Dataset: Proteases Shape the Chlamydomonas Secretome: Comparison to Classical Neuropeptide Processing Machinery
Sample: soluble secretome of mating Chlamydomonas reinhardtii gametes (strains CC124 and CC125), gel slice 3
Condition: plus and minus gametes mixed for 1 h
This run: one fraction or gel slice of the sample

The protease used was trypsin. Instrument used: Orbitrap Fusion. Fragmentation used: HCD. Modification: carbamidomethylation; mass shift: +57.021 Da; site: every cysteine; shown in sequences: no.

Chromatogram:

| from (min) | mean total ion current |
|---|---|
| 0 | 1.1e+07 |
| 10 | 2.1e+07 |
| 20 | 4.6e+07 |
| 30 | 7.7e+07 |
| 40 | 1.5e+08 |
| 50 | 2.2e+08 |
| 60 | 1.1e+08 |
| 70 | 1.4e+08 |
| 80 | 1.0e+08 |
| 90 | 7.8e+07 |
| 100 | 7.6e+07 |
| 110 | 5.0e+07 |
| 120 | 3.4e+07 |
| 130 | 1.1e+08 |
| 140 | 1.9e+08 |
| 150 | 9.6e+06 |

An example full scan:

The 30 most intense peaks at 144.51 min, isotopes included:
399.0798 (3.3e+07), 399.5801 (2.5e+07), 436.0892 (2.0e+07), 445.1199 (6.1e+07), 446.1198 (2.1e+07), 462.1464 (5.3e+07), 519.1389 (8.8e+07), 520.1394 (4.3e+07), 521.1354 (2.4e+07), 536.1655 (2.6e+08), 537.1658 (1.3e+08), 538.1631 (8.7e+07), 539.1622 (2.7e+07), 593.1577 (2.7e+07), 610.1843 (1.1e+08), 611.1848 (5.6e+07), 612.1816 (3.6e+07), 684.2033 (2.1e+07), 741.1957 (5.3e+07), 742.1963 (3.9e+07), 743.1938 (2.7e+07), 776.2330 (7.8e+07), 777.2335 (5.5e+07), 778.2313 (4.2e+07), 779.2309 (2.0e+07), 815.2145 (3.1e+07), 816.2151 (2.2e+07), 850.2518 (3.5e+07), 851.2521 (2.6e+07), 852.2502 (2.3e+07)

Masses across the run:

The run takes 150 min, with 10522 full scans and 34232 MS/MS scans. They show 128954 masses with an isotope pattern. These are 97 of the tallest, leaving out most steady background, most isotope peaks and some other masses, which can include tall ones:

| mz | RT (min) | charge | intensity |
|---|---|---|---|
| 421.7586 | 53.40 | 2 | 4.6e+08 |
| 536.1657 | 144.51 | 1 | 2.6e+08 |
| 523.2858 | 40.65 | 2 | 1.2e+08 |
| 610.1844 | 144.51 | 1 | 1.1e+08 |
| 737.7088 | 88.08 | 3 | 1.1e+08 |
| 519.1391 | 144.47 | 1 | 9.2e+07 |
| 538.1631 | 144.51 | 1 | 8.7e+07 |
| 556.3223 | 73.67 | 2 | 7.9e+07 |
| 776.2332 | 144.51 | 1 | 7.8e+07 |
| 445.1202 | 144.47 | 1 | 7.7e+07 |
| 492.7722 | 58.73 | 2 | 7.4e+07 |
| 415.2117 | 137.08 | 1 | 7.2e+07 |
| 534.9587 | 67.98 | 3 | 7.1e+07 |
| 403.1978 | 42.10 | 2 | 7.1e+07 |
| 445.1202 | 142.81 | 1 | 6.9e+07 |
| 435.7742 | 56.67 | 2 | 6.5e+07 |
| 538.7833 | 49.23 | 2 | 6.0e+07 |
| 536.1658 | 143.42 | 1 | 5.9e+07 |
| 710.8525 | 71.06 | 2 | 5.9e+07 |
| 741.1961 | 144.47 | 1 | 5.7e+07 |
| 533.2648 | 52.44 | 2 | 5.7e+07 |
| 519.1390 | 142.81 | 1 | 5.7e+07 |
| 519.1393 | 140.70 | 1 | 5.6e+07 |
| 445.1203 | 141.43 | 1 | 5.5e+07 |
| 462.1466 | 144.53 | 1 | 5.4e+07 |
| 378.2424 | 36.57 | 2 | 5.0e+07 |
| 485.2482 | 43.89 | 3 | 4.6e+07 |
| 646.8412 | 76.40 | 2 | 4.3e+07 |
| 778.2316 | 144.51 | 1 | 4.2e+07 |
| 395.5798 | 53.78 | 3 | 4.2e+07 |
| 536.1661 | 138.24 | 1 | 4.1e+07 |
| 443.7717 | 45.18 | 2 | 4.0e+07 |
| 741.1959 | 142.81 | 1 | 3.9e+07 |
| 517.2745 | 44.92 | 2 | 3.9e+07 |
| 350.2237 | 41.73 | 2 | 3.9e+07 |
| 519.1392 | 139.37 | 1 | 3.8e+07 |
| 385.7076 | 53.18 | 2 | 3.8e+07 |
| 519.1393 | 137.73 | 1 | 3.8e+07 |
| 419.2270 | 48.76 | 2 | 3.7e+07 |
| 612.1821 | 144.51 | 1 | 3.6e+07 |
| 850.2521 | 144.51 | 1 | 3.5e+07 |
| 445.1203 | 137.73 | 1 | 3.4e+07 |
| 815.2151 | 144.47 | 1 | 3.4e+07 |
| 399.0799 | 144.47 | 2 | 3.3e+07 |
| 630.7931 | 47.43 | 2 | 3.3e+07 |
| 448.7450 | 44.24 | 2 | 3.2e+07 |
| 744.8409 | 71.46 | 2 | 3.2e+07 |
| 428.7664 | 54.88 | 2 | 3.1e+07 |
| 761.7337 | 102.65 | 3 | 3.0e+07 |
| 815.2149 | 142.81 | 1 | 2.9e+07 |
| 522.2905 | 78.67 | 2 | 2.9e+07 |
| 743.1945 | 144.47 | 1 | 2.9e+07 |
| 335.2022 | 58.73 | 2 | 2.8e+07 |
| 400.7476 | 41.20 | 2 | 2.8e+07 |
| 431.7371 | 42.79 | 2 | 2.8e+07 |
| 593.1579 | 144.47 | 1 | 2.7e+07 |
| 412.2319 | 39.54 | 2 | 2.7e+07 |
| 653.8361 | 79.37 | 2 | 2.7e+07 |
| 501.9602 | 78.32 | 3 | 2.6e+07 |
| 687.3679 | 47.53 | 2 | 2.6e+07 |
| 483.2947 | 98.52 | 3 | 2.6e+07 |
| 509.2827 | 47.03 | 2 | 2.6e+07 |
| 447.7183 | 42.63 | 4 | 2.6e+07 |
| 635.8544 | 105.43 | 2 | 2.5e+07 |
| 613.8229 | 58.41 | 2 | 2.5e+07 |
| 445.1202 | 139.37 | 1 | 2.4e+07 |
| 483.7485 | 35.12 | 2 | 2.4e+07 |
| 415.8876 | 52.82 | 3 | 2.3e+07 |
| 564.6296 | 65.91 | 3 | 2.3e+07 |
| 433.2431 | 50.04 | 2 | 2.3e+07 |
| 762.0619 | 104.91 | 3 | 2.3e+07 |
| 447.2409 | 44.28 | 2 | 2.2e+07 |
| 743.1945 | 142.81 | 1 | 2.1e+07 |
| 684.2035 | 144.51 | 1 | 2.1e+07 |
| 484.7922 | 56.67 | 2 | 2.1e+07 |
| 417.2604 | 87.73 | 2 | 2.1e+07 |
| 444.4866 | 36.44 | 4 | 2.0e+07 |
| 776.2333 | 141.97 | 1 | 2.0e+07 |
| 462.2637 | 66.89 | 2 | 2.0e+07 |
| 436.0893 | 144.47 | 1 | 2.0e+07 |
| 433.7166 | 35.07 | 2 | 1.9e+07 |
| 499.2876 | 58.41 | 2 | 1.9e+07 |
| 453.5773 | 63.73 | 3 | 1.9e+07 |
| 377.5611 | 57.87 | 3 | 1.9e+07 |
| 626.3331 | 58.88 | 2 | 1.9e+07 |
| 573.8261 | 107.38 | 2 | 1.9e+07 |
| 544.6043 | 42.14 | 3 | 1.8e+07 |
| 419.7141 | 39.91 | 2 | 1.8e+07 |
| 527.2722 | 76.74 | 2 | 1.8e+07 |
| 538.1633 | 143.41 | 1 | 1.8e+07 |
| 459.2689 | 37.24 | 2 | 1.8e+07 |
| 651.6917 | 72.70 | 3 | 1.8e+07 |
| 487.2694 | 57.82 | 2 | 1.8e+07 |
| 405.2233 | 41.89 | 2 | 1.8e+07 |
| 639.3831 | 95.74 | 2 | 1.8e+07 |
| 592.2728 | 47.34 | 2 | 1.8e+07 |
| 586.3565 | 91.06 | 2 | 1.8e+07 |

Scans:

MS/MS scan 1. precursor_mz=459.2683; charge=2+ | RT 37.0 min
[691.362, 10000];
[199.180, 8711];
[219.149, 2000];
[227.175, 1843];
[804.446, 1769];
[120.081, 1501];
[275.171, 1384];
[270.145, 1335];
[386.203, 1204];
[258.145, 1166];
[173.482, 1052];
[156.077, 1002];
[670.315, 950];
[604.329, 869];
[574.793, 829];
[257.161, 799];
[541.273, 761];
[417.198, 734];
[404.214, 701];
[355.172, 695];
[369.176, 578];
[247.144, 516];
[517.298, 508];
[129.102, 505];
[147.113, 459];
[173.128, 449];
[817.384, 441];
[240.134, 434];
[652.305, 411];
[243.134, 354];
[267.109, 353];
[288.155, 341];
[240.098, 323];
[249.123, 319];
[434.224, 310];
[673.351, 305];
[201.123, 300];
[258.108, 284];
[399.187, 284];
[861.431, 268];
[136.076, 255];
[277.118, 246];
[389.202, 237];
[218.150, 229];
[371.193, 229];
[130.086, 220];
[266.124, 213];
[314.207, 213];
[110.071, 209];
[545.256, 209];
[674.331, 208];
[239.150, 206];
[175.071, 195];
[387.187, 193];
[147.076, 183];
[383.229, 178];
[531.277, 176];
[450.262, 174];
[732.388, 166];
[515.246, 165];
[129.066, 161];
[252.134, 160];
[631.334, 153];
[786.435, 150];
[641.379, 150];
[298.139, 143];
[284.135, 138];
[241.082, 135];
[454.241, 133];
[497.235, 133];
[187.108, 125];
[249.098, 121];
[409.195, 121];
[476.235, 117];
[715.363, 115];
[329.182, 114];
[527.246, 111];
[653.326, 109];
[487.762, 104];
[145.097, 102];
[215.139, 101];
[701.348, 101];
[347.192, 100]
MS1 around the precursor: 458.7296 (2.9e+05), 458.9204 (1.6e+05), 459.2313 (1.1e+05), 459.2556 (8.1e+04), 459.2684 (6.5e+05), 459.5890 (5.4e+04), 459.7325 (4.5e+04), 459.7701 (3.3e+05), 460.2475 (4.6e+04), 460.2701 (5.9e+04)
Peptide: IISSIEQK
ID confidence: 99%
Protein: 14-3-3-like protein (P52908)
Fragment matches: {"y1-H2O": 129.10, "y1-NH3": 130.09, "internal SS-CO": 147.08, "y1": 147.11, "internal IS-CO": 173.13, "internal SS": 175.07, "a2": 199.18, "internal IS": 201.12, "internal IE-CO": 215.14, "b2": 227.18, "internal EQ-H2O": 240.10, "internal IE": 243.13, "y2-H2O": 257.16, "internal EQ": 258.11, "y2-NH3": 258.15, "internal ISS-H2O": 270.15, "y2": 275.17, "internal ISS": 288.16, "b3": 314.21, "internal IEQ": 371.19, "b4-H2O": 383.23, "y3-H2O": 386.20, "y3-NH3": 387.19, "y3": 404.21, "internal SSIE": 417.20, "parent-H2O²⁺": 450.26, "y4": 517.30, "y5": 604.33, "y6-H2O": 673.35, "y6-NH3": 674.33, "y6": 691.36, "y7-H2O": 786.44, "y7": 804.45}

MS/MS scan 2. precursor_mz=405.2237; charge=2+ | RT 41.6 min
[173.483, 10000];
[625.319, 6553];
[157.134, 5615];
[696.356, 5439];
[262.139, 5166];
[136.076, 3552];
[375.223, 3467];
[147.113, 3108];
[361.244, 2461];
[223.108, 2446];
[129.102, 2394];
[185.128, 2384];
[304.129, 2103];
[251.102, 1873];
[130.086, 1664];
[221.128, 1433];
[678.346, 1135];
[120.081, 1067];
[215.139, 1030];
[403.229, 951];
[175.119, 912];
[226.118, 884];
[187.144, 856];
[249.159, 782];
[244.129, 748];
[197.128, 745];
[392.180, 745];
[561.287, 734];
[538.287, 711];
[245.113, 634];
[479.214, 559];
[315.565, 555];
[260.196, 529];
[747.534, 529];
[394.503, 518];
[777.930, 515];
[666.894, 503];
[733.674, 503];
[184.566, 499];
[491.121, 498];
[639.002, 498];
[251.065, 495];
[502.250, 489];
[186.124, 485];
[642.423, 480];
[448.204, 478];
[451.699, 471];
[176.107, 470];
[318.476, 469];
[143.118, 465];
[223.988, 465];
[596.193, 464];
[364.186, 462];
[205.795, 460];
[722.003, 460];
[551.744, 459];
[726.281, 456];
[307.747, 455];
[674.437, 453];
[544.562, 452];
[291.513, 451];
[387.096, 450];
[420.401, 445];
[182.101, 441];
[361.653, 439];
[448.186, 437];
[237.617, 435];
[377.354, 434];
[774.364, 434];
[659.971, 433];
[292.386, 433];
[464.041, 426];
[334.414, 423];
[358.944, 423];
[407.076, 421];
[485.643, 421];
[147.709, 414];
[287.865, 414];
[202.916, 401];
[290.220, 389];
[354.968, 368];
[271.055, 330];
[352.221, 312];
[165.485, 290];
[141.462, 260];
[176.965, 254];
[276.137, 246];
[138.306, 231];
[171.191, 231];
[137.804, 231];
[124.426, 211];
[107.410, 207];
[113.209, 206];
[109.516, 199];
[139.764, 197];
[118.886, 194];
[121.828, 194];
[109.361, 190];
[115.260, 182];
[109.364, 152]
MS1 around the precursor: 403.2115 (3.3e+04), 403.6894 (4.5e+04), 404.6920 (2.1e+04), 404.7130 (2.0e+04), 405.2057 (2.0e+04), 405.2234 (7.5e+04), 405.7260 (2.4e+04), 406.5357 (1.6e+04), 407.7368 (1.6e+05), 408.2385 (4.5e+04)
Peptide: LASYLDK
ID confidence: 99%
Protein: Keratin, type I cytoskeletal 10 (KRT10, P13645, Homo sapiens) (or a close relative), a common contaminant
Fragment matches: {"y1-H2O": 129.10, "y1-NH3": 130.09, "imm Y": 136.08, "y1": 147.11, "a2": 157.13, "b2": 185.13, "internal SY-CO": 223.11, "y2-H2O": 244.13, "y2-NH3": 245.11, "internal SY": 251.10, "y2": 262.14, "internal SYL": 364.19, "y3": 375.22, "internal YLD": 392.18, "internal SYLD": 479.21, "y4": 538.29, "y5": 625.32, "y6-H2O": 678.35, "y6": 696.36}

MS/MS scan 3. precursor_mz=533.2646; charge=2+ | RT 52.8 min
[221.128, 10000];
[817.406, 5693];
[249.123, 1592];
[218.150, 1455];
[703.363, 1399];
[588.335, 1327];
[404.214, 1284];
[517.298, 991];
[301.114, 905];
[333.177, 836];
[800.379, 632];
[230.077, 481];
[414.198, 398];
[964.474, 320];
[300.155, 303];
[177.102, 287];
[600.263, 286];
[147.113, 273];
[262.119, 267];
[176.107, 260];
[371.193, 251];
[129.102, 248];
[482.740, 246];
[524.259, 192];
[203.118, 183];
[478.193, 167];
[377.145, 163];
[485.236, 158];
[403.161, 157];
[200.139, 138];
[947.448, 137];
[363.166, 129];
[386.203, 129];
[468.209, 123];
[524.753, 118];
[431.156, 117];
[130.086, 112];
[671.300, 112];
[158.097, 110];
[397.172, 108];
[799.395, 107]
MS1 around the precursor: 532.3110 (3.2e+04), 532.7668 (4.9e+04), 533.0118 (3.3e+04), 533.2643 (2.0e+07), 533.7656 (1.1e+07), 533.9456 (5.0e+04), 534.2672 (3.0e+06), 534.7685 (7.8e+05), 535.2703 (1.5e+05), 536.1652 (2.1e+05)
Peptide: TFNDALADAK
ID confidence: 99%
Protein: Phosphoglycerate kinase, chloroplastic (P41758)
Fragment matches: {"y1-H2O": 129.10, "y1-NH3": 130.09, "y1": 147.11, "y2-H2O": 200.14, "y2": 218.15, "a2": 221.13, "internal ND": 230.08, "b2": 249.12, "internal FN": 262.12, "internal DAL": 300.16, "internal NDA": 301.11, "y3": 333.18, "b3": 363.17, "internal DALA": 371.19, "internal FND": 377.15, "y4-H2O": 386.20, "y4": 404.21, "internal NDAL": 414.20, "b4": 478.19, "y9²⁺": 482.74, "y5": 517.30, "parent-H2O²⁺": 524.26, "parent-NH3²⁺": 524.75, "y6": 588.34, "y7": 703.36, "y8-H2O": 799.40, "y8-NH3": 800.38, "y8": 817.41, "y9-NH3": 947.45, "y9": 964.47}

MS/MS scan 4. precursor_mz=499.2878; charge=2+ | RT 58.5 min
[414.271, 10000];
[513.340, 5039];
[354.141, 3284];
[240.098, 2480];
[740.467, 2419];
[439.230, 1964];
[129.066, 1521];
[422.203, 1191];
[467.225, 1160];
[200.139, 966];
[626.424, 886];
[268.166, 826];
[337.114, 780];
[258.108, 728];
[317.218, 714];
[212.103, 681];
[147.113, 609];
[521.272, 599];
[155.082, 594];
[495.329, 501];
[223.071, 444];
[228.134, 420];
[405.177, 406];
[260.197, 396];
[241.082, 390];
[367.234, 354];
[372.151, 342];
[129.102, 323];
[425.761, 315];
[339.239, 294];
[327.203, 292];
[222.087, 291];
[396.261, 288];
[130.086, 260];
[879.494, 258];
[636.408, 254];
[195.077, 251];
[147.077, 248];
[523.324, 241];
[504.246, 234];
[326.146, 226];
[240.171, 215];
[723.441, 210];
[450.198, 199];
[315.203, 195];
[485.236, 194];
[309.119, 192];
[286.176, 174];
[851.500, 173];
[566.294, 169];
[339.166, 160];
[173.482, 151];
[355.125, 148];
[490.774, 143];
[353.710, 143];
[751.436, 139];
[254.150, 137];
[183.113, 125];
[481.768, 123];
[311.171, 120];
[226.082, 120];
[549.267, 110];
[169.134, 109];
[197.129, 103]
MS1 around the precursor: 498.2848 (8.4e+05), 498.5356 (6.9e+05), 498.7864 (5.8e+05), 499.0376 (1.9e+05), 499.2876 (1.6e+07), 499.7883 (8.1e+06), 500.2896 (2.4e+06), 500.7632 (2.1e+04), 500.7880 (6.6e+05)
Peptide: EQNIVPGIK
ID confidence: 99%
Protein: Fructose-bisphosphate aldolase 1, chloroplastic (ALDCHL, Q42690)
Fragment matches: {"y1-H2O": 129.10, "y1-NH3": 130.09, "y1": 147.11, "internal PG": 155.08, "internal VP-CO": 169.13, "internal VP": 197.13, "internal NI-CO": 200.14, "internal NI": 228.13, "b2-H2O": 240.10, "b2-NH3": 241.08, "internal VPG": 254.15, "b2": 258.11, "y2": 260.20, "internal PGI": 268.17, "y3": 317.22, "internal NIV": 327.20, "b3-H2O": 354.14, "b3-NH3": 355.13, "internal IVPG": 367.23, "b3": 372.15, "y4-H2O": 396.26, "y4": 414.27, "b4-H2O": 467.23, "b4": 485.24, "parent-NH3²⁺": 490.77, "y5": 513.34, "b5-H2O": 566.29, "y6": 626.42, "y7-NH3": 723.44, "y7": 740.47, "y8-NH3": 851.50}

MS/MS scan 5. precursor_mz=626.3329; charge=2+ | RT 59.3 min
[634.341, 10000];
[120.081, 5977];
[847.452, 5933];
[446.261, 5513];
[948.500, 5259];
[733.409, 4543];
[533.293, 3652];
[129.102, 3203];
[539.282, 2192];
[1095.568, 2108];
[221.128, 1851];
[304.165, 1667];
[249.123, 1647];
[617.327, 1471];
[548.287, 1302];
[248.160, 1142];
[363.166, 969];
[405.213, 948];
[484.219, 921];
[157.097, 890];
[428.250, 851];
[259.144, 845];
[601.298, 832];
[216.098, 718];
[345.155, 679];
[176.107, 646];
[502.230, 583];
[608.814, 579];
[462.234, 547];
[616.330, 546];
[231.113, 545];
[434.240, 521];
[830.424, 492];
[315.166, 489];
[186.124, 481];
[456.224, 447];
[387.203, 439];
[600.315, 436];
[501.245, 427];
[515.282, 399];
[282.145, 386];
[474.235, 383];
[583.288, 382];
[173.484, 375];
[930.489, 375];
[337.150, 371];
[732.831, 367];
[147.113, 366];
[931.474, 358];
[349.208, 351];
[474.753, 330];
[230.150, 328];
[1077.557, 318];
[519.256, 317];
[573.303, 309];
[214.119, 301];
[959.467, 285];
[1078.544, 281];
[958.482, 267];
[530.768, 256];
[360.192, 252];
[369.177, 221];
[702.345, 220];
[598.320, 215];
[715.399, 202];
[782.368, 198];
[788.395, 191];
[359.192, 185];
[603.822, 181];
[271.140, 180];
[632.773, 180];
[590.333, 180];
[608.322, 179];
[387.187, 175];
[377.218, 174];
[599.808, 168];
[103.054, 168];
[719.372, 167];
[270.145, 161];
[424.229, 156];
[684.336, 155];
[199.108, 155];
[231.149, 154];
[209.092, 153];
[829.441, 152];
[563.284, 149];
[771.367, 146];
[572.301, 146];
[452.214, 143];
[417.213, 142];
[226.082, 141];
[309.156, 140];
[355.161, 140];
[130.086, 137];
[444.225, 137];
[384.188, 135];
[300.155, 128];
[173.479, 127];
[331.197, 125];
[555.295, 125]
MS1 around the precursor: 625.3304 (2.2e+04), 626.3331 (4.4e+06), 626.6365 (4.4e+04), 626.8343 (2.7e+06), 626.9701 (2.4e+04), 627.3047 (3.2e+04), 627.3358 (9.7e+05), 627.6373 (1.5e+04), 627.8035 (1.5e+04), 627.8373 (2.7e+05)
Peptide: GVFTNVTSPTTK
ID confidence: 99%
Protein: a variant or close relative of Sedoheptulose-1,7-bisphosphatase, chloroplastic (CSBP, P46284)
Fragment matches: {"imm F": 120.08, "a2": 129.10, "y1-NH3": 130.09, "y1": 147.11, "b2": 157.10, "internal NV-CO": 186.12, "internal PT": 199.11, "internal NV": 214.12, "internal TN": 216.10, "internal FT-CO": 221.13, "y2-H2O": 230.15, "internal FT-H2O": 231.11, "y2": 248.16, "internal FT": 249.12, "internal PTT-H2O": 282.15, "internal PTT": 300.16, "b3": 304.17, "internal TNV": 315.17, "y3-H2O": 331.20, "internal FTN-H2O": 345.16, "y3": 349.21, "internal FTN": 363.17, "a4": 377.22, "internal TSPT": 387.19, "b4-H2O": 387.20, "b4": 405.21, "y8²⁺": 424.23, "y4-H2O": 428.25, "y4": 446.26, "internal VFTN": 462.23, "y9²⁺": 474.75, "b5-H2O": 501.25, "b5-NH3": 502.23, "y5-H2O": 515.28, "b5": 519.26, "y5": 533.29, "y10-H2O²⁺": 539.28, "y10²⁺": 548.29, "b6-H2O": 600.32, "b6-NH3": 601.30, "y6-H2O": 616.33, "parent-H2O²⁺": 617.33, "y6": 634.34, "b7-NH3": 702.35, "y7-H2O": 715.40, "b7": 719.37, "y7": 733.41, "b8-H2O": 788.40, "y8-H2O": 829.44, "y8-NH3": 830.42, "y8": 847.45, "y9-H2O": 930.49, "y9-NH3": 931.47, "y9": 948.50, "y10-H2O": 1077.56, "y10-NH3": 1078.54, "y10": 1095.57}

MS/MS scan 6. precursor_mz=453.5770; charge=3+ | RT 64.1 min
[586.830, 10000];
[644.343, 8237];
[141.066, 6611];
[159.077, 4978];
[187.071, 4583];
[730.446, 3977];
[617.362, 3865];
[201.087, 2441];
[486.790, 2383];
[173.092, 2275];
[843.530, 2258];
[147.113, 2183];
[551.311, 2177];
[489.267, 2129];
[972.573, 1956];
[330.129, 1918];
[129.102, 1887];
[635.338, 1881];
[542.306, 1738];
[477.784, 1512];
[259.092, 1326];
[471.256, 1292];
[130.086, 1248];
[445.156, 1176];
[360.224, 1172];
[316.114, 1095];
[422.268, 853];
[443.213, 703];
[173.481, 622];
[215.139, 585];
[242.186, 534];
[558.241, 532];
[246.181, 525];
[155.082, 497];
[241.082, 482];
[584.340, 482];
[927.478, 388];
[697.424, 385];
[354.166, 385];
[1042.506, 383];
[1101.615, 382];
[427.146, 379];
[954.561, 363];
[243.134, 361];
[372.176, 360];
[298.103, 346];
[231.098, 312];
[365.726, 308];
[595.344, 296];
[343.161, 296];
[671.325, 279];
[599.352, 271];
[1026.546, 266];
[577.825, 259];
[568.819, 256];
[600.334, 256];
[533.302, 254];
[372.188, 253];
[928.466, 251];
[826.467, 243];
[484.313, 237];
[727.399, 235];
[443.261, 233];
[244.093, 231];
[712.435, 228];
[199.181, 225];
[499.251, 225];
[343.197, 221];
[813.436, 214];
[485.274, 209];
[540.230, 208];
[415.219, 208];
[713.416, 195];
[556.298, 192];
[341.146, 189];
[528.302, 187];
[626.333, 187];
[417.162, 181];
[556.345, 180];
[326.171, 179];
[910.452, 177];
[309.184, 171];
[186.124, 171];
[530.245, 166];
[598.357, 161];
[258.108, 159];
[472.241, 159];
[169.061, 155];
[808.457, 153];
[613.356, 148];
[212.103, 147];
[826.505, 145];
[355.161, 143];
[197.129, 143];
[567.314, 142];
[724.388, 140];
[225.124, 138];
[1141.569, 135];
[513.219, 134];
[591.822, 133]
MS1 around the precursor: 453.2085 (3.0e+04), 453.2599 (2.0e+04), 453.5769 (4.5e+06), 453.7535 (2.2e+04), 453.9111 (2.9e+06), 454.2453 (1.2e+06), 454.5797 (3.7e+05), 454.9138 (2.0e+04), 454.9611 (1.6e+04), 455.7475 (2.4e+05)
Peptide: ADAEELLKENVK
ID confidence: 99%
Protein: Oxygen-evolving enhancer protein 1, chloroplastic (PSBO, P12853)
Fragment matches: {"y1-H2O": 129.10, "y1-NH3": 130.09, "y1": 147.11, "a2": 159.08, "b2-H2O": 169.06, "internal AE-CO": 173.09, "b2": 187.07, "internal AE": 201.09, "internal EL-CO": 215.14, "internal EL-H2O": 225.12, "internal EE-CO": 231.10, "internal EE-H2O": 241.08, "internal LK": 242.19, "internal EL": 243.13, "internal EN": 244.09, "y2": 246.18, "b3": 258.11, "internal EE": 259.09, "internal DAE-H2O": 298.10, "y5²⁺": 309.18, "internal DAE": 316.11, "internal AEE": 330.13, "internal ENV": 343.16, "y3-NH3": 343.20, "internal EEL-H2O": 354.17, "y3": 360.22, "y6²⁺": 365.73, "internal EEL": 372.18, "internal KEN": 372.19, "y7²⁺": 422.27, "internal AEEL": 443.21, "internal DAEE": 445.16, "y4-H2O": 471.26, "y4-NH3": 472.24, "y8-H2O²⁺": 477.78, "internal ELLK": 484.31, "internal LKEN": 485.27, "y8²⁺": 486.79, "y4": 489.27, "y9-H2O²⁺": 542.31, "y9²⁺": 551.31, "y10-H2O²⁺": 577.83, "y10²⁺": 586.83, "y5-H2O": 599.35, "y5-NH3": 600.33, "y5": 617.36, "y11-H2O²⁺": 635.34, "y11²⁺": 644.34, "y6-H2O": 712.44, "y6-NH3": 713.42, "y6": 730.45, "y7-NH3": 826.51, "y7": 843.53, "y8-H2O": 954.56, "y8": 972.57, "y9": 1101.62}

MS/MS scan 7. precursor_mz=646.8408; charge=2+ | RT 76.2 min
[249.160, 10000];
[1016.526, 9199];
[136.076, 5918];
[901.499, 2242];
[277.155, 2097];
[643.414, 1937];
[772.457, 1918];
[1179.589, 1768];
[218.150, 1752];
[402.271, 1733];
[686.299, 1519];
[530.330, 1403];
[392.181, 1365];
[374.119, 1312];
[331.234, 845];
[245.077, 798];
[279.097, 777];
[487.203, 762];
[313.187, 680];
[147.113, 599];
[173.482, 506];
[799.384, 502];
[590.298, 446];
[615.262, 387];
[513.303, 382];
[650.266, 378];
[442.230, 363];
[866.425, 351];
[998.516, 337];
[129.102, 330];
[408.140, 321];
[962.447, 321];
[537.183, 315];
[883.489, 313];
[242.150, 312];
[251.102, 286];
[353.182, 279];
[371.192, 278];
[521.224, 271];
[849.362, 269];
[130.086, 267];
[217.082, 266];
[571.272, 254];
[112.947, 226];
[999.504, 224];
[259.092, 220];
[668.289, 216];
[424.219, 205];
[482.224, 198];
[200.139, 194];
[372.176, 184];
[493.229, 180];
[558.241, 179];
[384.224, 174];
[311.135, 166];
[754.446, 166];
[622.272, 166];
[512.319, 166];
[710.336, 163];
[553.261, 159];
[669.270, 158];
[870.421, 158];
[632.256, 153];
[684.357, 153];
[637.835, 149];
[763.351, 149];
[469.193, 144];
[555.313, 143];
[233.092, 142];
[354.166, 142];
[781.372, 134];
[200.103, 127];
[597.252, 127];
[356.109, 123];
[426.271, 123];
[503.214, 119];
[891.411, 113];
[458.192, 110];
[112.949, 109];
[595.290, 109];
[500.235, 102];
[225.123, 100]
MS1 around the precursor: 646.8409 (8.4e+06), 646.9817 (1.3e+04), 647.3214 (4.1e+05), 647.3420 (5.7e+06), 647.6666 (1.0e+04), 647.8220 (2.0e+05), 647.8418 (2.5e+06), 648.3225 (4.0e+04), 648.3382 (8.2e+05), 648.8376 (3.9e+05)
Peptide: LYDEELQAIAK
ID confidence: 99%
Protein: Ferredoxin--NADP reductase, chloroplastic (PETH, P53991)
Fragment matches: {"y1-H2O": 129.10, "y1-NH3": 130.09, "imm Y": 136.08, "y1": 147.11, "internal QA": 200.10, "y2-H2O": 200.14, "internal DE-CO": 217.08, "y2": 218.15, "internal LQ": 242.15, "internal DE": 245.08, "a2": 249.16, "internal YD-CO": 251.10, "internal EE": 259.09, "b2": 277.16, "internal YD": 279.10, "internal LQA": 313.19, "y3": 331.23, "internal ELQ-H2O": 353.18, "internal EEL-H2O": 354.17, "internal DEE-H2O": 356.11, "internal ELQ": 371.19, "internal EEL": 372.18, "internal DEE": 374.12, "internal QAIA": 384.22, "b3": 392.18, "y4": 402.27, "internal YDE": 408.14, "internal LQAI": 426.27, "internal ELQA": 442.23, "internal DEEL": 487.20, "a4": 493.23, "internal EELQ": 500.24, "b4-H2O": 503.21, "y5-NH3": 513.30, "b4": 521.22, "y5": 530.33, "internal YDEE": 537.18, "y10²⁺": 590.30, "a5": 622.27, "b5-H2O": 632.26, "parent-H2O²⁺": 637.84, "y6": 643.41, "b5": 650.27, "y7-H2O": 754.45, "b6": 763.35, "y7": 772.46, "y8-H2O": 883.49, "b7": 891.41, "y8": 901.50, "b8": 962.45, "y9-H2O": 998.52, "y9-NH3": 999.50, "y9": 1016.53, "y10": 1179.59}

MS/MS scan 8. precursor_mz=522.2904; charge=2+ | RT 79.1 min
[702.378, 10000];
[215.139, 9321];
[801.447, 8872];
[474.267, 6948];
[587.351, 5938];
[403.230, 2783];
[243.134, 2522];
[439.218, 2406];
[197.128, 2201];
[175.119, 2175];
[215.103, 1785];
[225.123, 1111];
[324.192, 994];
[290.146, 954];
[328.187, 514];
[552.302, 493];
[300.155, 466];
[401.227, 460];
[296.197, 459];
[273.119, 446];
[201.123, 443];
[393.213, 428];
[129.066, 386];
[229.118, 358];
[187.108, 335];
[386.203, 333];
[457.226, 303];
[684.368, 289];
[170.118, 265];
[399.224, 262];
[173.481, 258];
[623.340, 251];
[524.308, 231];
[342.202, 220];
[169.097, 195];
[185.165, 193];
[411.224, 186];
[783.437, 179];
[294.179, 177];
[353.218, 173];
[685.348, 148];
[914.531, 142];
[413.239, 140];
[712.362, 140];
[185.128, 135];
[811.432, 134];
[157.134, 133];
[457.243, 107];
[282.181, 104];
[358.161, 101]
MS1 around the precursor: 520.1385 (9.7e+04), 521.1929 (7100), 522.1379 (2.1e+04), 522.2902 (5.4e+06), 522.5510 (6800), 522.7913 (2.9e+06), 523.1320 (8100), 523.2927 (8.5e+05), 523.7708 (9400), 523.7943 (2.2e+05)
Peptide: EIVDLALDR
ID confidence: 99%
Protein: Tubulin alpha-1 chain (TUBA1, P09204) (or a close relative)
Fragment matches: {"internal LA-CO": 157.13, "y1": 175.12, "internal LA": 185.13, "internal VD-CO": 187.11, "internal DL-CO": 201.12, "internal VD": 215.10, "a2": 215.14, "b2-H2O": 225.12, "internal DL": 229.12, "b2": 243.13, "y2-NH3": 273.12, "y2": 290.15, "y5²⁺": 294.18, "internal DLA": 300.16, "b3-H2O": 324.19, "internal IVD": 328.19, "b3": 342.20, "y3-NH3": 386.20, "internal VDLA": 399.22, "y7²⁺": 401.23, "y3": 403.23, "internal DLAL": 413.24, "b4-H2O": 439.22, "b4": 457.23, "y4-NH3": 457.24, "y4": 474.27, "b5-H2O": 552.30, "y5": 587.35, "b6-H2O": 623.34, "y6-H2O": 684.37, "y6-NH3": 685.35, "y6": 702.38, "y7-H2O": 783.44, "y7": 801.45, "y8": 914.53}

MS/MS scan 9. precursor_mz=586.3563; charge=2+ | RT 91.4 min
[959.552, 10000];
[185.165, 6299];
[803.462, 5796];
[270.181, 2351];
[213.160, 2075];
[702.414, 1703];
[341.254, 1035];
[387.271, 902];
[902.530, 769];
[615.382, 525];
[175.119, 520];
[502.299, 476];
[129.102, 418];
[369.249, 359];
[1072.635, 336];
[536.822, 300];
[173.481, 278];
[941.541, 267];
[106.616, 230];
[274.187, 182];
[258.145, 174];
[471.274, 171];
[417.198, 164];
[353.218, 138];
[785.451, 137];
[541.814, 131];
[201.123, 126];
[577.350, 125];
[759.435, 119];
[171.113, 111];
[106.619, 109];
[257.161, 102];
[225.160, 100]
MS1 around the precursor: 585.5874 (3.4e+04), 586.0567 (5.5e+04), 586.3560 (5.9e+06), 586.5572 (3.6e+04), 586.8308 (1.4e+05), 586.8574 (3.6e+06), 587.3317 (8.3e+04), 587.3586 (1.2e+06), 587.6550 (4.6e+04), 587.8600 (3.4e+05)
Peptide: VIGVTSLDIVR
ID confidence: 99%
Protein: malate dehydrogenase (MDH2, P93106)
Fragment matches: {"internal IG": 171.11, "y1": 175.12, "a2": 185.17, "internal VT": 201.12, "b2": 213.16, "y2-NH3": 257.16, "internal GVT": 258.15, "b3": 270.18, "y2": 274.19, "a4": 341.25, "b4": 369.25, "y3": 387.27, "internal TSLD": 417.20, "y9-H2O²⁺": 471.27, "y4": 502.30, "y10²⁺": 536.82, "parent-H2O²⁺": 577.35, "y5": 615.38, "y6": 702.41, "y7": 803.46, "y8": 902.53, "y9-H2O": 941.54, "y9": 959.55, "y10": 1072.64}

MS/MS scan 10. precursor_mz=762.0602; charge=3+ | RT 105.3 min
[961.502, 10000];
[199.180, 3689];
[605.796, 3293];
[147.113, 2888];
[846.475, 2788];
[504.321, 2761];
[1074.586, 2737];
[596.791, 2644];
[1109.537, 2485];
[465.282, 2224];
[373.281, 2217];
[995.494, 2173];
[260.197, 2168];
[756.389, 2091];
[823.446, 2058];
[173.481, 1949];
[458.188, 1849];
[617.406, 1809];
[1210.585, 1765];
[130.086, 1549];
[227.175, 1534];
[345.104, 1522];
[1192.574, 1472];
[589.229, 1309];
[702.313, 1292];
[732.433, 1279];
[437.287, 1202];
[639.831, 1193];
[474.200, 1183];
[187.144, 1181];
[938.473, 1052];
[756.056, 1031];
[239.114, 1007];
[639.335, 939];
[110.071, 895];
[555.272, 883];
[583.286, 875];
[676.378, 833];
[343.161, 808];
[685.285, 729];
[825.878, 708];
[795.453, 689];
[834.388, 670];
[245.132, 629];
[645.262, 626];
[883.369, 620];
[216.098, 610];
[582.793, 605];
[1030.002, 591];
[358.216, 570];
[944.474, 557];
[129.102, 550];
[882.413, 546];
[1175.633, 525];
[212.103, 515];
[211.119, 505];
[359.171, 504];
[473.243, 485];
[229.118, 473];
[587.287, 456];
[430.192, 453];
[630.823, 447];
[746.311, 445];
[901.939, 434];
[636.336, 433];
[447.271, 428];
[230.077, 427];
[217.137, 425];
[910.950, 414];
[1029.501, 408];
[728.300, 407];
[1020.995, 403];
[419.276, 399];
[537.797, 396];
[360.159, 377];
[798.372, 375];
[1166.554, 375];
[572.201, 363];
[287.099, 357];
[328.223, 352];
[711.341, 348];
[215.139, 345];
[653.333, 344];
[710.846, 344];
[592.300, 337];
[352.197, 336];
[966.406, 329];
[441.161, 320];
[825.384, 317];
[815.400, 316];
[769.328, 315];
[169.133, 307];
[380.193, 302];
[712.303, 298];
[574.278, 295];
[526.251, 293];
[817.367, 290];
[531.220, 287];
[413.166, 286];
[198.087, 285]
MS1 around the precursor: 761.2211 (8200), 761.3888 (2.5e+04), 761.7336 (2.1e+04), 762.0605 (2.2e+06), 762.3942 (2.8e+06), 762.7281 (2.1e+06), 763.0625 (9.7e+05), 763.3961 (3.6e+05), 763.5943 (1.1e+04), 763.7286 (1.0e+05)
Peptide: IITHPNFN[+0.9840]GNTLDNDIMLIK
ID confidence: 99%
Protein: Trypsin (P00761, Sus scrofa), a common contaminant
Fragment matches: {"imm H": 110.07, "y1-H2O": 129.10, "y1-NH3": 130.09, "y1": 147.11, "y3²⁺": 187.14, "internal NT-H2O": 198.09, "a2": 199.18, "internal TH-CO": 211.12, "internal PN": 212.10, "internal IT": 215.14, "internal NT": 216.10, "internal IM-CO": 217.14, "b2": 227.18, "internal LD": 229.12, "internal DN": 230.08, "internal TH": 239.11, "internal IM": 245.13, "y2": 260.20, "internal N[+0.9840]GN": 287.10, "b3": 328.22, "internal LDN": 343.16, "internal DND": 345.10, "internal ITH": 352.20, "internal IML": 358.22, "internal PNF": 359.17, "internal DIM": 360.16, "y3": 373.28, "a4": 437.29, "b4-H2O": 447.27, "internal LDND": 458.19, "b4": 465.28, "internal DIML": 473.24, "internal PNFN[+0.9840]": 474.20, "y4": 504.32, "internal PNFN[+0.9840]G": 531.22, "y9²⁺": 537.80, "b10²⁺": 555.27, "b11-H2O²⁺": 596.79, "b11²⁺": 605.80, "y5": 617.41, "y11-H2O²⁺": 636.34, "internal PNFN[+0.9840]GN": 645.26, "b12-H2O²⁺": 653.33, "b6": 676.38, "b13-H2O²⁺": 710.85, "b13-NH3²⁺": 711.34, "y6": 732.43, "parent-H2O³⁺": 756.06, "parent-NH3³⁺": 756.39, "a7": 795.45, "b7": 823.45, "b15-H2O²⁺": 825.38, "b15-NH3²⁺": 825.88, "b15²⁺": 834.39, "y7": 846.48, "b16-NH3²⁺": 882.41, "y16-NH3²⁺": 901.94, "b8": 938.47, "y8-NH3": 944.47, "y8": 961.50, "b9": 995.49, "y18-NH3²⁺": 1021.00, "y18²⁺": 1029.50, "y18²⁺ M+1": 1030.00, "y9": 1074.59, "b10": 1109.54, "y10": 1175.63, "b11-H2O": 1192.57, "b11": 1210.59}

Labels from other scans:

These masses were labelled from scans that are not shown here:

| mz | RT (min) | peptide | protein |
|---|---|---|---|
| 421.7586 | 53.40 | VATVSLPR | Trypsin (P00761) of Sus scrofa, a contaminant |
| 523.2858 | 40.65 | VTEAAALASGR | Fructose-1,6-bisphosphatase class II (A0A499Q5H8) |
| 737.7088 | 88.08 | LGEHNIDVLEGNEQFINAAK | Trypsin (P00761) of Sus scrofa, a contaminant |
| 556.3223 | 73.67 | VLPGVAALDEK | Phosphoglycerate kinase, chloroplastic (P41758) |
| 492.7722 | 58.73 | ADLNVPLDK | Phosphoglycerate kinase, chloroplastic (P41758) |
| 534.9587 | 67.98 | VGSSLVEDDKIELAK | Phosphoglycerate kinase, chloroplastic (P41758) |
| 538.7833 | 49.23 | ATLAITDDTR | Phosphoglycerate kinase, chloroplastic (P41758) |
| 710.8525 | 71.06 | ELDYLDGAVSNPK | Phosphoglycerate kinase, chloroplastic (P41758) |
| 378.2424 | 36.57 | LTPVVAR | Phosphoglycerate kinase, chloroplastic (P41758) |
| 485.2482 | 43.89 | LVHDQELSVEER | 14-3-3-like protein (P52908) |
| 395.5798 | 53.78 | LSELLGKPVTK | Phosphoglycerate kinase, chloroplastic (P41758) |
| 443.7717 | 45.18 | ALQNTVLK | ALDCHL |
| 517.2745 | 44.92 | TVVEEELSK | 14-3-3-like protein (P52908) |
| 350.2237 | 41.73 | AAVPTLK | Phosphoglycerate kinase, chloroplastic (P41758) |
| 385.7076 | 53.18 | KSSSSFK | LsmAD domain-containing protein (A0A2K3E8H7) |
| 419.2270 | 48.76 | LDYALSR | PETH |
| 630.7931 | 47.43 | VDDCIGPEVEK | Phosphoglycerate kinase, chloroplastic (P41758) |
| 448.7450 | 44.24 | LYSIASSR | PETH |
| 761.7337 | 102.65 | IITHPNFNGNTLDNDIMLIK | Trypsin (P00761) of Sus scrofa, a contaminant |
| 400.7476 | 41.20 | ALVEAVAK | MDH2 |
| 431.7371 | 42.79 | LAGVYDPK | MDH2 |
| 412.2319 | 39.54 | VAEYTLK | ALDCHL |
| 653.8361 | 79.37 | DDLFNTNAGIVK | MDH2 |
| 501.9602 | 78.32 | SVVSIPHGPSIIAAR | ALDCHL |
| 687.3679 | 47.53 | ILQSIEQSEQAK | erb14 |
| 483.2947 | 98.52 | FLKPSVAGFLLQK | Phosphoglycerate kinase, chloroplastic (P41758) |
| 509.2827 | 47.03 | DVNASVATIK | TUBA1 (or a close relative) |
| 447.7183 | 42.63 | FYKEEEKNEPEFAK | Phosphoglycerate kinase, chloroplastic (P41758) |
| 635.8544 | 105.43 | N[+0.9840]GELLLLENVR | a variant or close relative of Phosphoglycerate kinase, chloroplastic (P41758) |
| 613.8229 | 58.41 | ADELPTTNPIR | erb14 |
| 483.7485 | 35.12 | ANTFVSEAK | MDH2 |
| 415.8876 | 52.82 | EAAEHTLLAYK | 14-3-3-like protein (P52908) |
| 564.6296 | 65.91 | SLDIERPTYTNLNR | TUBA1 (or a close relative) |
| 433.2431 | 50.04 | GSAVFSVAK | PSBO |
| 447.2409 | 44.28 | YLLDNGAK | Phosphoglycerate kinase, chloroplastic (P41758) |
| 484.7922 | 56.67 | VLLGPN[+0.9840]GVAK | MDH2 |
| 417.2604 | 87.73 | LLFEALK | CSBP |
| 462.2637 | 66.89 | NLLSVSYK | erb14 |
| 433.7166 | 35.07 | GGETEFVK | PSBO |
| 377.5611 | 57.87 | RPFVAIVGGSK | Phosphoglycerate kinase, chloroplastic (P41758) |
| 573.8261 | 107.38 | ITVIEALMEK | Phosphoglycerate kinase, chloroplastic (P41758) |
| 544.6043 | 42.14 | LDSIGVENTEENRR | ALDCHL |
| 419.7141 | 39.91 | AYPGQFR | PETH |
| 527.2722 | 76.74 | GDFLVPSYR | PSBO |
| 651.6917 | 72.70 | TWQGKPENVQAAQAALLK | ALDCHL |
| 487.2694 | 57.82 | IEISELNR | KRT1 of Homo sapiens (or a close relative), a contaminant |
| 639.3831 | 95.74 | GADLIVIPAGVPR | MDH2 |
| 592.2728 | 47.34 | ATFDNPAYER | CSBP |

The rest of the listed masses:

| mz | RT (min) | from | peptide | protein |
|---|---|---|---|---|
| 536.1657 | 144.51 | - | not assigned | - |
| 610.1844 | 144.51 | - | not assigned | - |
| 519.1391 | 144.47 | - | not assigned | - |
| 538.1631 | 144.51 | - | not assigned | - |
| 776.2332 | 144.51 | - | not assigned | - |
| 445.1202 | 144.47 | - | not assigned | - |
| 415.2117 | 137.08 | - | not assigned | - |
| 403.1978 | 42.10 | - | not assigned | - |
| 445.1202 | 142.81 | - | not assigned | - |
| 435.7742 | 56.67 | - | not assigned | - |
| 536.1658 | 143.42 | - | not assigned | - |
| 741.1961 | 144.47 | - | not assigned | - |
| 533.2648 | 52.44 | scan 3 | TFNDALADAK | Phosphoglycerate kinase, chloroplastic (P41758) |
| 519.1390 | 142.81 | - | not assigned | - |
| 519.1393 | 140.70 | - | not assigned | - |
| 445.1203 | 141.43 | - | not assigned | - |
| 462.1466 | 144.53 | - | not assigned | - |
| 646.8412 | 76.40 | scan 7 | LYDEELQAIAK | PETH |
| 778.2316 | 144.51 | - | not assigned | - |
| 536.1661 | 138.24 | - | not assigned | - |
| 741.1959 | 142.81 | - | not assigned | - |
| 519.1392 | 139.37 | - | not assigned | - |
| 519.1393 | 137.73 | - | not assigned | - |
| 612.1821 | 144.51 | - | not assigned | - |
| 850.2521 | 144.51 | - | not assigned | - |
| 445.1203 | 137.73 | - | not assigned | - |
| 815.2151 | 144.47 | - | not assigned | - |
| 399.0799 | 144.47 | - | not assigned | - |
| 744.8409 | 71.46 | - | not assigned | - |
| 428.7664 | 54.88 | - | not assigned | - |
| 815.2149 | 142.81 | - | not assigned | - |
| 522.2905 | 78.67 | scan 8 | EIVDLALDR | TUBA1 (or a close relative) |
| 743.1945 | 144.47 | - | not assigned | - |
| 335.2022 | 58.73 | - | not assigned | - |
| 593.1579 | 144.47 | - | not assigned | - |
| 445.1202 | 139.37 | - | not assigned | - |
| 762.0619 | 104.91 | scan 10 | IITHPNFN[+0.9840]GNTLDNDIMLIK | Trypsin (P00761) of Sus scrofa, a contaminant |
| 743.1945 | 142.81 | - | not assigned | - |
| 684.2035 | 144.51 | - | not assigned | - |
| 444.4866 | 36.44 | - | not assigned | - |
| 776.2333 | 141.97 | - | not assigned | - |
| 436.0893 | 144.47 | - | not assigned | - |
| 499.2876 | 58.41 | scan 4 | EQNIVPGIK | ALDCHL |
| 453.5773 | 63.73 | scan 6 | ADAEELLKENVK | PSBO |
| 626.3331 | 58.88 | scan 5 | GVFTNVTSPTTK | a variant or close relative of CSBP |
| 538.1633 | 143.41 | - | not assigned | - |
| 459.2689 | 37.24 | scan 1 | IISSIEQK | 14-3-3-like protein (P52908) |
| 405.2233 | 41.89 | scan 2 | LASYLDK | KRT10 of Homo sapiens (or a close relative), a contaminant |
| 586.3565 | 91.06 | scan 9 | VIGVTSLDIVR | MDH2 |

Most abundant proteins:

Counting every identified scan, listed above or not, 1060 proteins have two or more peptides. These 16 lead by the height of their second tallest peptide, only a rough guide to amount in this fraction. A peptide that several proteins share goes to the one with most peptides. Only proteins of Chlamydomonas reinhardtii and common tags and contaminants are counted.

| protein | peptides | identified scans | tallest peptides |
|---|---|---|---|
| Trypsin (P00761, Sus scrofa), a common contaminant | 20 | 98 | 4.6e+08 1.1e+08 3.0e+07 |
| Phosphoglycerate kinase, chloroplastic (P41758) | 46 | 395 | 7.9e+07 7.4e+07 7.1e+07 |
| 14-3-3-like protein (P52908) | 24 | 193 | 4.6e+07 3.9e+07 3.2e+07 |
| Ferredoxin--NADP reductase, chloroplastic (PETH, P53991) | 33 | 190 | 4.3e+07 3.7e+07 3.2e+07 |
| malate dehydrogenase (MDH2, P93106) | 28 | 159 | 2.8e+07 2.8e+07 2.7e+07 |
| Fructose-bisphosphate aldolase 1, chloroplastic (ALDCHL, Q42690) | 36 | 181 | 4.0e+07 2.7e+07 2.6e+07 |
| Tubulin alpha-1 chain (TUBA1, P09204) | 35 | 217 | 2.9e+07 2.6e+07 2.3e+07 |
| 14-3-3-like protein (erb14, Q7X7A7) | 22 | 180 | 2.6e+07 2.5e+07 2.0e+07 |
| Sedoheptulose-1,7-bisphosphatase, chloroplastic (CSBP, P46284) | 21 | 155 | 2.1e+07 1.9e+07 1.8e+07 |
| Oxygen-evolving enhancer protein 1, chloroplastic (PSBO, P12853) | 26 | 127 | 2.3e+07 1.9e+07 1.9e+07 |
| Keratin, type II cytoskeletal 1 (KRT1, P04264, Homo sapiens), a common contaminant | 50 | 177 | 1.8e+07 1.6e+07 1.5e+07 |
| Glyceraldehyde-3-phosphate dehydrogenase A, chloroplastic (GAPA, P50362) | 26 | 110 | 1.7e+07 1.6e+07 1.4e+07 |
| Keratin, type I cytoskeletal 10 (KRT10, P13645, Homo sapiens), a common contaminant | 38 | 137 | 1.8e+07 1.5e+07 1.1e+07 |
| Elongation factor Tu, chloroplastic (CHLRE_12g498600v5, A0A2K3D3E1) | 41 | 190 | 1.7e+07 1.4e+07 1.1e+07 |
| Soluble inorganic pyrophosphatase 1, chloroplastic (ppa1, Q93Y52) | 12 | 57 | 1.7e+07 1.3e+07 1.2e+07 |
| S-adenosylmethionine synthase (METM, A8HYU5) | 34 | 148 | 1.4e+07 1.2e+07 6.8e+06 |